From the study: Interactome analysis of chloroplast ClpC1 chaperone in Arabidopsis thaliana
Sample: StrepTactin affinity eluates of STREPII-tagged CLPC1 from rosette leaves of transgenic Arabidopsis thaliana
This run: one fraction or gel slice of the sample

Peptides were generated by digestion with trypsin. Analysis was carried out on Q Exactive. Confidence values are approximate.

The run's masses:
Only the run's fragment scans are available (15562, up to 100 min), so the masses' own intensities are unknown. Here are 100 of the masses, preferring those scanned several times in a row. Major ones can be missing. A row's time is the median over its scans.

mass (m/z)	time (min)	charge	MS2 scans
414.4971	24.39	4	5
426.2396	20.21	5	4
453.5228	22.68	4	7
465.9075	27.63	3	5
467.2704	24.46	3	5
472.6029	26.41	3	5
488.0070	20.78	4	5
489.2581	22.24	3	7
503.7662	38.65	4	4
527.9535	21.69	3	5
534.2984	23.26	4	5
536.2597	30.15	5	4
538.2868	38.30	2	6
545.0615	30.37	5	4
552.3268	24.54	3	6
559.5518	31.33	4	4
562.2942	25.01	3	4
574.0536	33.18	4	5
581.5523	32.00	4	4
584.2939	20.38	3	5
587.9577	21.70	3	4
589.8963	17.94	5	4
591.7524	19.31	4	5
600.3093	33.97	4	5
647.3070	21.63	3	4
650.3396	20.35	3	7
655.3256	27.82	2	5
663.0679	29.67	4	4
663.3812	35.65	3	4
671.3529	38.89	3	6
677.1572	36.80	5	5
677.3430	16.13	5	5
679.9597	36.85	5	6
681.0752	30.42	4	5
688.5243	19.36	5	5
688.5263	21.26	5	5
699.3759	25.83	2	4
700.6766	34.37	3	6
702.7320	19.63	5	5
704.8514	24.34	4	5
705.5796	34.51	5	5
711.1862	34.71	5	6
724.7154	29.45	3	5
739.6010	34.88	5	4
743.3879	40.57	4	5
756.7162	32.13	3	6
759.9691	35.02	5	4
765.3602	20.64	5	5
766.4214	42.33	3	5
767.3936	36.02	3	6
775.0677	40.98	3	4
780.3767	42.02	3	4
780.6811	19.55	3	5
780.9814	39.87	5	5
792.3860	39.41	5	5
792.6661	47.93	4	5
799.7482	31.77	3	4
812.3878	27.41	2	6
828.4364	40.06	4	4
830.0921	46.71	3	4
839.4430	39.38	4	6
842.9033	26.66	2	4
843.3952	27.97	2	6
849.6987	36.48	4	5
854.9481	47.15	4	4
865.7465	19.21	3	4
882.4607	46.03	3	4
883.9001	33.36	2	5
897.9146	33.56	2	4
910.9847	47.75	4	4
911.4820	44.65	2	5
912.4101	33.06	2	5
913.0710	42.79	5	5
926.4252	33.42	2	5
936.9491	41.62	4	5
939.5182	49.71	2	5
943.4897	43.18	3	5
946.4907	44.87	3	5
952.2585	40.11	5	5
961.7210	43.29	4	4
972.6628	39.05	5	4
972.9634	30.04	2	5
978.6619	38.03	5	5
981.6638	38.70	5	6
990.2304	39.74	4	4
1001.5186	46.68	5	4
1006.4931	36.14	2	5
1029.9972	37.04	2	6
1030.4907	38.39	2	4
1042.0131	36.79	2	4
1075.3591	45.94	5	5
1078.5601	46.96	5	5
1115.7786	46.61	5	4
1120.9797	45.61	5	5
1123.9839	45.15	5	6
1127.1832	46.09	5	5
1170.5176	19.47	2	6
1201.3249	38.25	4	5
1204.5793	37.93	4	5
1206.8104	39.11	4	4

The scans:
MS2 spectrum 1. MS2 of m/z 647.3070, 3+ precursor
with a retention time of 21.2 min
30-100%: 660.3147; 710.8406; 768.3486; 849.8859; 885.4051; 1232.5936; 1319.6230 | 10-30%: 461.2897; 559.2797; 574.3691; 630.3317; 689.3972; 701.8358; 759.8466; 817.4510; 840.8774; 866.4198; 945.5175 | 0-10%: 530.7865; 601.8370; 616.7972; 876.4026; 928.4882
Proposed peptide: GLAYDTSDD(cam)QQDITRGK
Probability correct: 75%
Could also be: GLAYDTSD(cam)DQQDITRGK [15%]
Same sequence; the site is what is uncertain.
Source protein: Ribulose bisphosphate carboxylase/oxygenase activase, chloroplastic (RCA, P10896)
Explained peaks, assuming the first: 461.2897 = y4, 559.2797 = y9^2, 574.3691 = y5, 616.7972 = y10^2, 660.3147 = y11^2, 689.3972 = y6, 701.8358 = y12-H2O^2, 710.8406 = y12^2, 759.8466 = y13-NH3^2, 768.3486 = y13^2, 817.4510 = y7, 840.8774 = y14-H2O^2, 849.8859 = y14^2, 876.4026 = y15-H2O^2, 885.4051 = y15^2, 928.4882 = y8-NH3, 945.5175 = y8, 1232.5936 = y10, 1319.6230 = y11

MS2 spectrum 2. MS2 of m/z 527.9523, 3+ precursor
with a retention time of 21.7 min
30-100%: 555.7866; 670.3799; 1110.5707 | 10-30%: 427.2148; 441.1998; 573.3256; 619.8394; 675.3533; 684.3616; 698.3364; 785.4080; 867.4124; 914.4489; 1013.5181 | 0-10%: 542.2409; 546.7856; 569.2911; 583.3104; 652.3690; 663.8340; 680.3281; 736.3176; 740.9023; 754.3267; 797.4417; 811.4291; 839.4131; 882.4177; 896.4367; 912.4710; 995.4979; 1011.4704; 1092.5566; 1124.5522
Proposed peptide: TIEKPVEDPSELPK
Probability correct: 99%
Source protein: Glutamine synthetase, chloroplastic/mitochondrial (GLN2, Q43127)
Explained peaks: 441.1998 = internal PVED, 546.7856 = y10-H2O^2, 555.7866 = y10^2, 573.3256 = y5, 619.8394 = y11^2, 652.3690 = y6-H2O, 670.3799 = y6, 675.3533 = y12-H2O^2, 684.3616 = y12^2, 740.9023 = y13^2, 785.4080 = y7, 797.4417 = b7, 896.4367 = y8-H2O, 912.4710 = b8, 914.4489 = y8, 1013.5181 = y9, 1092.5566 = y10-H2O, 1110.5707 = y10

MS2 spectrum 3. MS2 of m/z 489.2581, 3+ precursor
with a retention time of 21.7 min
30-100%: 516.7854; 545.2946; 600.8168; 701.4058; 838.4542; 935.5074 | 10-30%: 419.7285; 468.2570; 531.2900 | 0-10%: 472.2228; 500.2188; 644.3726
Proposed peptide: TFQGPPHGIQVER
Probability correct: 99%
Source protein: Ribulose bisphosphate carboxylase large chain (rbcL, O03042)
Explained peaks: 419.7285 = y7^2, 468.2570 = y8^2, 516.7854 = y9^2, 531.2900 = y4, 545.2946 = y10^2, 600.8168 = y11-NH3^2, 644.3726 = y5, 838.4542 = y7, 935.5074 = y8

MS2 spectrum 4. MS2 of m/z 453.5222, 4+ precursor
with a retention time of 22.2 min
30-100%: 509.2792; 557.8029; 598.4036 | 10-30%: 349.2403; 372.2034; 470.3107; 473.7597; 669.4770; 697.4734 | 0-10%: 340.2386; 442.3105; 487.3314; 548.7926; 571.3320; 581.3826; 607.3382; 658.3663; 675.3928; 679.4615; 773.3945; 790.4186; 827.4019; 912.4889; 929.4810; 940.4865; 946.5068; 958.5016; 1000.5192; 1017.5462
Proposed peptide: RISLKVPAGVDSGSRLR
Probability correct: 90%
Source protein: Chaperone protein dnaJ A6, chloroplastic (DJA6, Q9SJZ7)
Explained peaks: 340.2386 = b6-H2O^2, 349.2403 = b6^2, 372.2034 = y11^3, 470.3107 = b4, 473.7597 = y9^2, 509.2792 = y10^2, 548.7926 = y11-H2O^2, 557.8029 = y11^2, 571.3320 = y5-NH3, 581.3826 = b5-NH3, 598.4036 = b5, 607.3382 = y12^2, 658.3663 = y6-NH3, 669.4770 = a6, 675.3928 = y6, 679.4615 = b6-H2O, 697.4734 = b6, 773.3945 = y7-NH3, 790.4186 = y7, 929.4810 = y9-NH3, 946.5068 = y9, 1000.5192 = y10-NH3, 1017.5462 = y10

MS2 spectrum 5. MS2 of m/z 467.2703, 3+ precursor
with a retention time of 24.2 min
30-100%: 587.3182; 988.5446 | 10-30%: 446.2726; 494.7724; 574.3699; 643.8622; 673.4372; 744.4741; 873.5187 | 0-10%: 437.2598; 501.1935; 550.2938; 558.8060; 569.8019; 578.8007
Proposed peptide: IIGQDEAVKAISR
Probability correct: 99%
Source protein: Chaperone protein ClpC1, chloroplastic (CLPC1, Q9FI56)
Explained peaks: 437.2598 = y8^2, 446.2726 = y4, 494.7724 = y9^2, 550.2938 = y10-NH3^2, 558.8060 = y10^2, 574.3699 = y5, 578.8007 = y11-NH3^2, 587.3182 = y11^2, 643.8622 = y12^2, 673.4372 = y6, 744.4741 = y7, 873.5187 = y8, 988.5446 = y9

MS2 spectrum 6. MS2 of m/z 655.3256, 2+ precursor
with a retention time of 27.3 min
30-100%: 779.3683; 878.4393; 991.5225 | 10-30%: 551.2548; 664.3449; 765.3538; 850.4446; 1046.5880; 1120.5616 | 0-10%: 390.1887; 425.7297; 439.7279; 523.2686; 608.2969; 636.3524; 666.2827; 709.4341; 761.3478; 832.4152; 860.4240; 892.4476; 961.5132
Proposed peptide: LGEHNIDVLEGN
Probability correct: 99%
Source protein: Trypsin (P00761, Sus scrofa), a common contaminant
Explained peaks: 390.1887 = b7^2, 439.7279 = b8^2, 551.2548 = b5, 636.3524 = a6, 664.3449 = b6, 761.3478 = b7-H2O, 779.3683 = b7, 850.4446 = a8, 860.4240 = b8-H2O, 878.4393 = b8, 991.5225 = b9, 1120.5616 = b10

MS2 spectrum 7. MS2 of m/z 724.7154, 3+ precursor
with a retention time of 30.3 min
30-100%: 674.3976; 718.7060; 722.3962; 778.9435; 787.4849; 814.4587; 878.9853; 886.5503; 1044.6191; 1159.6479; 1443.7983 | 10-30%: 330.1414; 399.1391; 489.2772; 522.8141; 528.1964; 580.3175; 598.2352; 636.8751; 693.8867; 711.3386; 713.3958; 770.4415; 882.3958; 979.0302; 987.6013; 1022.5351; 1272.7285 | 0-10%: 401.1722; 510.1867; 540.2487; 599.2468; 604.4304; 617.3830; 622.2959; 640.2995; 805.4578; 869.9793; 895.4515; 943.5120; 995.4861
Proposed peptide: QSAEEAIGNLN(deam)GTVIGKNTVR
Probability correct: 99%
Source protein: Polyadenylate-binding protein RBP47A (RBP47A, F4I3B3)
Explained peaks: 489.2772 = y4, 522.8141 = y10^2, 528.1964 = b5-NH3, 580.3175 = y11^2, 598.2352 = b6-H2O, 617.3830 = y5, 636.8751 = y12^2, 674.3976 = y6, 693.8867 = y13^2, 711.3386 = b7-H2O, 713.3958 = y14-H2O^2, 718.7060 = precursor-H2O^3, 722.3962 = y14^2, 770.4415 = y7-NH3, 778.9435 = y15^2, 787.4849 = y7, 805.4578 = y16-H2O^2, 814.4587 = y16^2, 869.9793 = y17-H2O^2, 878.9853 = y17^2, 882.3958 = b9-H2O, 886.5503 = y8, 943.5120 = y18^2, 979.0302 = y19^2, 987.6013 = y9, 995.4861 = b10-H2O, 1022.5351 = y20^2, 1044.6191 = y10, 1159.6479 = y11, 1272.7285 = y12, 1443.7983 = y14

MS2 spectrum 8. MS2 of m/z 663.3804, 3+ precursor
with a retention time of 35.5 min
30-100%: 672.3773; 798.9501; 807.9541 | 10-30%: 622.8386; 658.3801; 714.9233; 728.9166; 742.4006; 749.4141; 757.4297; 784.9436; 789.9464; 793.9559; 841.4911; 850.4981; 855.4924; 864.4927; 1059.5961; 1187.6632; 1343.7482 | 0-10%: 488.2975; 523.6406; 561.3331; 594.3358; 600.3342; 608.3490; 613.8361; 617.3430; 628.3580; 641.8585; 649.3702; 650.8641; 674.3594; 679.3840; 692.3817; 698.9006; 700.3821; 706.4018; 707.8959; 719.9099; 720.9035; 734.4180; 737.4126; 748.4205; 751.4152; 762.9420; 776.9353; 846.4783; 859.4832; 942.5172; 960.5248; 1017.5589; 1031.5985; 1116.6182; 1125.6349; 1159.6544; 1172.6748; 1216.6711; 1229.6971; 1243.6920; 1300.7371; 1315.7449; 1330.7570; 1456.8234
Proposed peptide: FAIREGGKTVGAGVIGTILE
Probability correct: 99%
Source protein: Elongation factor Tu, chloroplastic (TUFA, P17745)
Explained peaks: 488.2975 = b4, 594.3358 = b12^2, 613.8361 = b13-H2O^2, 617.3430 = b5, 622.8386 = b13^2, 649.3702 = y14-NH3^2, 672.3773 = b14^2, 674.3594 = b6, 719.9099 = b15-H2O^2, 728.9166 = b15^2, 742.4006 = y16-NH3^2, 748.4205 = b16-H2O^2, 757.4297 = b16^2, 798.9501 = b17-H2O^2, 807.9541 = b17^2, 855.4924 = b18-H2O^2, 859.4832 = b8, 864.4927 = b18^2, 942.5172 = b9-H2O, 960.5248 = b9, 1031.5985 = a10, 1059.5961 = b10, 1116.6182 = b11, 1159.6544 = a12, 1187.6632 = b12, 1315.7449 = a14, 1343.7482 = b14, 1456.8234 = b15

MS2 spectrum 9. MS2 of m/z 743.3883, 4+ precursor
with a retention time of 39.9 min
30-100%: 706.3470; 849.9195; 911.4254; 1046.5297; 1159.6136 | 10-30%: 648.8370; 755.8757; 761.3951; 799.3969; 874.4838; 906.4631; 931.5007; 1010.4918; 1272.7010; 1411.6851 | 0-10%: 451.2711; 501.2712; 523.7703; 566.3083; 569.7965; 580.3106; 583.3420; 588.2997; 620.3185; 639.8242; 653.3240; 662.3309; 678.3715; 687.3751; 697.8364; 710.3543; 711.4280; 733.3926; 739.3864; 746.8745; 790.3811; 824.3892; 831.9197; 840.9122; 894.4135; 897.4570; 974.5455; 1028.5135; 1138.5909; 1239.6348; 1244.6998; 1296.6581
Proposed peptide: DGYGRLVLGDIITSVN(deam)GTKVSNGSDLYR
Probability correct: 99%
Source protein: Protease Do-like 1, chloroplastic (DEGP1, O22609)
Explained peaks: 451.2711 = y3, 523.7703 = b10^2, 569.7965 = y10^2, 580.3106 = b11^2, 620.3185 = y11^2, 639.8242 = y12-H2O^2, 648.8370 = y12^2, 653.3240 = y5, 662.3309 = b6, 678.3715 = b13-H2O^2, 687.3751 = b13^2, 697.8364 = y13-NH3^2, 706.3470 = y13^2, 710.3543 = y6, 746.8745 = y14-H2O^2, 755.8757 = y14^2, 761.3951 = b7, 790.3811 = y15-H2O^2, 799.3969 = y15^2, 824.3892 = y7, 840.9122 = y16-H2O^2, 849.9195 = y16^2, 874.4838 = b8, 897.4570 = y17-H2O^2, 906.4631 = y17^2, 911.4254 = y8, 931.5007 = b9, 1010.4918 = y9, 1028.5135 = b10-H2O, 1046.5297 = b10, 1138.5909 = y10, 1159.6136 = b11, 1239.6348 = y11, 1244.6998 = a12, 1272.7010 = b12, 1296.6581 = y12, 1411.6851 = y13

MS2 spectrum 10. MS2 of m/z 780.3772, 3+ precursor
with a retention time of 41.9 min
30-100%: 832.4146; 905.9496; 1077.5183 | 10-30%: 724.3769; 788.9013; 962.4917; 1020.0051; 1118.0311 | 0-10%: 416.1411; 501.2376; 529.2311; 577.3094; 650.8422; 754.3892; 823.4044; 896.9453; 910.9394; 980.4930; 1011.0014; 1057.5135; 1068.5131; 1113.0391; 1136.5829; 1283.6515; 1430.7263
Proposed peptide: NADDIFSEFFGVSRPSGPSGPR
Probability correct: 99%
Source protein: At2g20550 (At2g20550, Q9SIL4)
Explained peaks: 416.1411 = b4, 529.2311 = b5, 577.3094 = y12^2, 650.8422 = y13^2, 724.3769 = y14^2, 754.3892 = y8, 788.9013 = y15^2, 823.4044 = y16-H2O^2, 832.4146 = y16^2, 896.9453 = y17-H2O^2, 905.9496 = y17^2, 962.4917 = y18^2, 980.4930 = y10-NH3, 1011.0014 = y19-H2O^2, 1020.0051 = y19^2, 1068.5131 = y20-H2O^2, 1077.5183 = y20^2, 1113.0391 = y21^2, 1136.5829 = y12-NH3, 1283.6515 = y13-NH3, 1430.7263 = y14-NH3

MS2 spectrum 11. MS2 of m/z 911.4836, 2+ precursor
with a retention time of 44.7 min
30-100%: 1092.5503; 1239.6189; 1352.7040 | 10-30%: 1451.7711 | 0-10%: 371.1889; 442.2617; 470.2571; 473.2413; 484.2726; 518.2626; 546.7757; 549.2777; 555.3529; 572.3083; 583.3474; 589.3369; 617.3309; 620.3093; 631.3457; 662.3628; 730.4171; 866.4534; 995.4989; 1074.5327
Proposed peptide: GAELVLFPEGFIGGYPR
Probability correct: 99%
Source protein: Nitrilase 1 (NIT1, P32961)
Explained peaks: 371.1889 = b4, 470.2571 = b5, 546.7757 = y10^2, 549.2777 = y5, 555.3529 = a6, 583.3474 = b6, 620.3093 = y11^2, 662.3628 = y6, 730.4171 = b7, 866.4534 = y8, 995.4989 = y9, 1074.5327 = y10-H2O, 1092.5503 = y10, 1239.6189 = y11, 1352.7040 = y12, 1451.7711 = y13

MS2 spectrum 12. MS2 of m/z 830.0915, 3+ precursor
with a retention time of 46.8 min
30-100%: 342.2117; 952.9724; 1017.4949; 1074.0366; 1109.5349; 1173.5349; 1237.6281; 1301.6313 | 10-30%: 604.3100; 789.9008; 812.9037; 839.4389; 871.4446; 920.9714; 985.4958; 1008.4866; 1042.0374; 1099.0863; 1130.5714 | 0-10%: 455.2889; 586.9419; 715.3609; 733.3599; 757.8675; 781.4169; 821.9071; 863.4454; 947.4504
Proposed peptide: DILLEYVQNVKPEFM(ox)EMFVK
Probability correct: 65%
Could also be: DILLEYVQNVKPEFMEM(ox)FVK [30%]
Same sequence; the site is what is uncertain.
Source protein: At1g63610 (F24D7.19, Q9CAC8)
Explained peaks, assuming the first: 455.2889 = b4, 812.9037 = y13-H2O^2, 821.9071 = y13^2, 839.4389 = y14-CH4SO^2, 871.4446 = y14^2, 920.9714 = y15-CH4SO^2, 947.4504 = y7, 952.9724 = y15^2, 985.4958 = y16-CH4SO^2, 1008.4866 = y16-H2O^2, 1017.4949 = y16^2, 1042.0374 = y17-CH4SO^2, 1074.0366 = y17^2, 1109.5349 = y9-CH4SO, 1130.5714 = y18^2, 1173.5349 = y9, 1237.6281 = y10-CH4SO, 1301.6313 = y10

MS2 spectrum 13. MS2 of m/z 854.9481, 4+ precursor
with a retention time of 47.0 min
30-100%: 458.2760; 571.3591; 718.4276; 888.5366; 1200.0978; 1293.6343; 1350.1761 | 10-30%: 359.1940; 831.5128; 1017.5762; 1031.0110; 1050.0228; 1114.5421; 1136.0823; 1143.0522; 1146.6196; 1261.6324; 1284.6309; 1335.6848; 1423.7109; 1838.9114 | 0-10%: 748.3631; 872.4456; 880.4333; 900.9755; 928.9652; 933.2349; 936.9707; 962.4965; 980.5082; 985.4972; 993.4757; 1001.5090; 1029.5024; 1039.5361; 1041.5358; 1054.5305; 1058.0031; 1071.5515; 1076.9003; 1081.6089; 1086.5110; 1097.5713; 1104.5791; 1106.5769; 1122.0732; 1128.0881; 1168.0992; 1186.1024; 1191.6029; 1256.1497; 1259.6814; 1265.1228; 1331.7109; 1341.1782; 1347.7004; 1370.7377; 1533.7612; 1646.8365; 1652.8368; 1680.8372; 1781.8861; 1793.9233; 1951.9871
Proposed peptide: STILDM(ox)AGTFSDKRLFFGGPLEEGLFLVSPR
Probability correct: 99%
Source protein: hypothetical protein (At3g29240, A0A384KBC8)
Explained peaks: 458.2760 = y4, 571.3591 = y5, 718.4276 = y6, 748.3631 = b7, 831.5128 = y7, 888.5366 = y8, 1001.5090 = y27^3, 1017.5762 = y9, 1031.0110 = b19^2, 1076.9003 = y29^3, 1081.6089 = y19^2, 1136.0823 = b21^2, 1146.6196 = y10, 1191.6029 = b22-H2O^2, 1265.1228 = b23^2, 1284.6309 = b24-H2O^2, 1293.6343 = b24^2, 1341.1782 = b25-H2O^2, 1350.1761 = b25^2, 1370.7377 = y25^2, 1423.7109 = b26^2, 1652.8368 = b15, 1781.8861 = b16-H2O

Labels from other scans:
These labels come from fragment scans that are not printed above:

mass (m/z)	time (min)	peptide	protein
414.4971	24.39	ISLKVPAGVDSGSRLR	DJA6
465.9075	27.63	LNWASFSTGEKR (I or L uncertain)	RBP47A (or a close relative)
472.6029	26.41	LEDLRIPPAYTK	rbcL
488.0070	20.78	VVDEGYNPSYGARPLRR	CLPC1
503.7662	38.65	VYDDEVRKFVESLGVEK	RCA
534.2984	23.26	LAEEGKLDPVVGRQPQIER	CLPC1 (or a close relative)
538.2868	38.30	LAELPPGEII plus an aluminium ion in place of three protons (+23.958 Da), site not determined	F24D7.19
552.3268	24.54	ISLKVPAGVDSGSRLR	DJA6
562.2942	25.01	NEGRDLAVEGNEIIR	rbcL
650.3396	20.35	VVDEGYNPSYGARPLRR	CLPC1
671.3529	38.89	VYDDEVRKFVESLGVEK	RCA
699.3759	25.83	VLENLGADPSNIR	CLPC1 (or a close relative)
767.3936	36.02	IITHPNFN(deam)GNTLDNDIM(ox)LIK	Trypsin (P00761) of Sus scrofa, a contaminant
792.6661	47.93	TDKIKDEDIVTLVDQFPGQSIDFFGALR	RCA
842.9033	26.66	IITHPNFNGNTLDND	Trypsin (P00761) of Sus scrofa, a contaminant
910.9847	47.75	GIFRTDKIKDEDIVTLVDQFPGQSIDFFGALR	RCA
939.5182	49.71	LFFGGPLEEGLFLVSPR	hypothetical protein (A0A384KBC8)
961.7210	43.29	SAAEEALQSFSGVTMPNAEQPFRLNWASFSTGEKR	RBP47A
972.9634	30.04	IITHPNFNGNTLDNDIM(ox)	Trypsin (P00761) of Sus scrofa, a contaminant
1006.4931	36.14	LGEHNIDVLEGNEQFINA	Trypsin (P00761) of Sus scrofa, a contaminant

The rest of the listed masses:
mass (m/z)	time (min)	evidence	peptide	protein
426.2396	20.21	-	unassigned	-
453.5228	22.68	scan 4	RISLKVPAGVDSGSRLR	DJA6
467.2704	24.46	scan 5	IIGQDEAVKAISR	CLPC1
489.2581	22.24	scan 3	TFQGPPHGIQVER	rbcL
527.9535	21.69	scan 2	TIEKPVEDPSELPK	GLN2
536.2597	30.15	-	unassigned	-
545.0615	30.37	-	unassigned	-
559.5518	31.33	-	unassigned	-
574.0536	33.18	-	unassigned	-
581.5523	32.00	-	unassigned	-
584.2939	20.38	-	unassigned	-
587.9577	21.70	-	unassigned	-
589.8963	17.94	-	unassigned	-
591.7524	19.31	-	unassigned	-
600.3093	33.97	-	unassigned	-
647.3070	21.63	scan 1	GLAYDTSDD(cam)QQDITRGK (site uncertain)	RCA
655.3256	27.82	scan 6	LGEHNIDVLEGN	Trypsin (P00761) of Sus scrofa, a contaminant
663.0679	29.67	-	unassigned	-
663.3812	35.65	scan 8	FAIREGGKTVGAGVIGTILE	TUFA
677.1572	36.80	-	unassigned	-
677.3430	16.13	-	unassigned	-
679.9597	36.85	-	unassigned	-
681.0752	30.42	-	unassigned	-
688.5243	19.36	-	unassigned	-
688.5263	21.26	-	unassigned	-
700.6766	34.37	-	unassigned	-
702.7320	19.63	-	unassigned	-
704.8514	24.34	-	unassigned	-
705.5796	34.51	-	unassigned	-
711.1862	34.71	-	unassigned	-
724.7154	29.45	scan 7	QSAEEAIGNLN(deam)GTVIGKNTVR	RBP47A
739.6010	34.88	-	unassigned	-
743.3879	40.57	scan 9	DGYGRLVLGDIITSVN(deam)GTKVSNGSDLYR	DEGP1
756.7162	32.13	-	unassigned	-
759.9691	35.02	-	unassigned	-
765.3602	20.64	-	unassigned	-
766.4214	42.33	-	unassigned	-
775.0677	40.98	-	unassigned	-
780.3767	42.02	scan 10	NADDIFSEFFGVSRPSGPSGPR	At2g20550 (Q9SIL4)
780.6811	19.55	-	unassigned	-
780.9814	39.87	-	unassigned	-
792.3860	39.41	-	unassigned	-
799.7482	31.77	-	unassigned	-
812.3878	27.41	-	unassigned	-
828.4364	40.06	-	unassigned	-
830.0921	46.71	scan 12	DILLEYVQNVKPEFM(ox)EMFVK (site uncertain)	F24D7.19
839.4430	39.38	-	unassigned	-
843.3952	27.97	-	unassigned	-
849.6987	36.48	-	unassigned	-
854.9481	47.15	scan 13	STILDM(ox)AGTFSDKRLFFGGPLEEGLFLVSPR	hypothetical protein (A0A384KBC8)
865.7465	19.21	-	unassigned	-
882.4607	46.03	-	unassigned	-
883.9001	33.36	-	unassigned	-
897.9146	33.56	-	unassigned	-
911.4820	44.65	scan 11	GAELVLFPEGFIGGYPR	NIT1
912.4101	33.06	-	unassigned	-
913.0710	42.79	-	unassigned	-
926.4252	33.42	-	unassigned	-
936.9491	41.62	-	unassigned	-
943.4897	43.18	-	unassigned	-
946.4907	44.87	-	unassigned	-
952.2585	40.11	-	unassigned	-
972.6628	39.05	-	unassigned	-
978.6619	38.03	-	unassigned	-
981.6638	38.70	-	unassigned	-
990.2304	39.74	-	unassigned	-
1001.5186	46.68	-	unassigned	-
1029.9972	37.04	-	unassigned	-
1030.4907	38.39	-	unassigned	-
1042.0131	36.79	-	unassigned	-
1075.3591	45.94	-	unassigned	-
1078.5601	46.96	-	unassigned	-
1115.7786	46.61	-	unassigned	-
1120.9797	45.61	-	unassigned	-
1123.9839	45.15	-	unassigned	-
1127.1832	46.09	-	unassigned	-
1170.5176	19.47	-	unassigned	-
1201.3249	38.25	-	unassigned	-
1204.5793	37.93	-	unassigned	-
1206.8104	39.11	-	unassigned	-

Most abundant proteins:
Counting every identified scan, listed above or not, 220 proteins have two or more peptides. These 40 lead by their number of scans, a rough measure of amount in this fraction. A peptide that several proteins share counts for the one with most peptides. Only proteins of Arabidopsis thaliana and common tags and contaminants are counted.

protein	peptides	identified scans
Chaperone protein ClpC1, chloroplastic (CLPC1, Q9FI56)	100	536
Trypsin (P00761, Sus scrofa), a common contaminant	33	211
Ribulose bisphosphate carboxylase/oxygenase activase, chloroplastic (RCA, P10896)	49	127
At1g63610 (F24D7.19, Q9CAC8)	38	122
Polyadenylate-binding protein RBP47A (RBP47A, F4I3B3)	23	92
Elongation factor Tu, chloroplastic (TUFA, P17745)	26	62
ATP synthase subunit alpha, chloroplastic (atpA, P56757)	31	52
Chaperone protein dnaJ A6, chloroplastic (DJA6, Q9SJZ7)	18	44
Ribulose bisphosphate carboxylase large chain (rbcL, O03042)	22	42
At2g20550 (At2g20550, Q9SIL4)	17	40
Nitrilase 1 (NIT1, P32961)	18	39
Actin-7 (ACT7, P53492)	18	36
Protease Do-like 1, chloroplastic (DEGP1, O22609)	15	36
Probable inactive shikimate kinase like 2, chloroplastic (SKL2, O82290)	21	34
hypothetical protein (At3g29240, A0A384KBC8)	6	32
Elongation factor 1-alpha 1 (A1, P0DH99)	14	26
Phosphoglycerate kinase 1, chloroplastic (PGK1, Q9LD57)	13	24
5'-adenylylsulfate reductase 1, chloroplastic (APR1, P92979)	10	24
5'-adenylylsulfate reductase 2, chloroplastic (APR2, P92981)	13	23
Keratin, type II cytoskeletal 1 (KRT1, P04264, Homo sapiens), a common contaminant	14	20
Fructose-bisphosphate aldolase 2, chloroplastic (FBA2, Q944G9)	12	20
Tubulin alpha-2 chain (TUBA2, B9DGT7)	12	17
Flocculation protein (DUF1296) (At3g07660, Q0WUY5)	11	17
Beta carbonic anhydrase 2, chloroplastic (BCA2, P42737)	10	17
S-adenosylmethionine synthase 3 (METK3, Q9SJL8)	9	16
Glyceraldehyde-3-phosphate dehydrogenase GAPB, chloroplastic (GAPB, P25857)	7	16
Cysteine proteinase RD21A (RD21A, P43297)	6	16
MAR-binding filament-like protein (At2g14910, O82329)	11	15
Alanine-tRNA ligase, putative (DUF760) (At1g48450, Q9LP80)	10	15
Glutamine synthetase, chloroplastic/mitochondrial (GLN2, Q43127)	9	15
hypothetical protein (At1g75460, A0A178W5M9)	5	15
Thiamine thiazole synthase, chloroplastic (THI1, Q38814)	10	14
Large ribosomal subunit protein uL1c (RPL1, Q9LY66)	9	14
Protein ASPARTIC PROTEASE IN GUARD CELL 1 (ASPG1, Q9LS40)	8	14
Protochlorophyllide reductase B, chloroplastic (PORB, P21218)	8	14
Uncharacterized protein (C24_LOCUS20762, A0A5S9Y0X2)	10	13
Actin-8 (ACT8, Q96293) (or a close relative)	8	13
Glyceraldehyde-3-phosphate dehydrogenase GAPC2, cytosolic (GAPC2, Q9FX54) (or a close relative)	6	13
26S proteasome regulatory subunit 6B homolog (RPT3, Q9SEI4)	9	12
F14M2.10 protein (F14M2.10, Q9LQ30)	5	12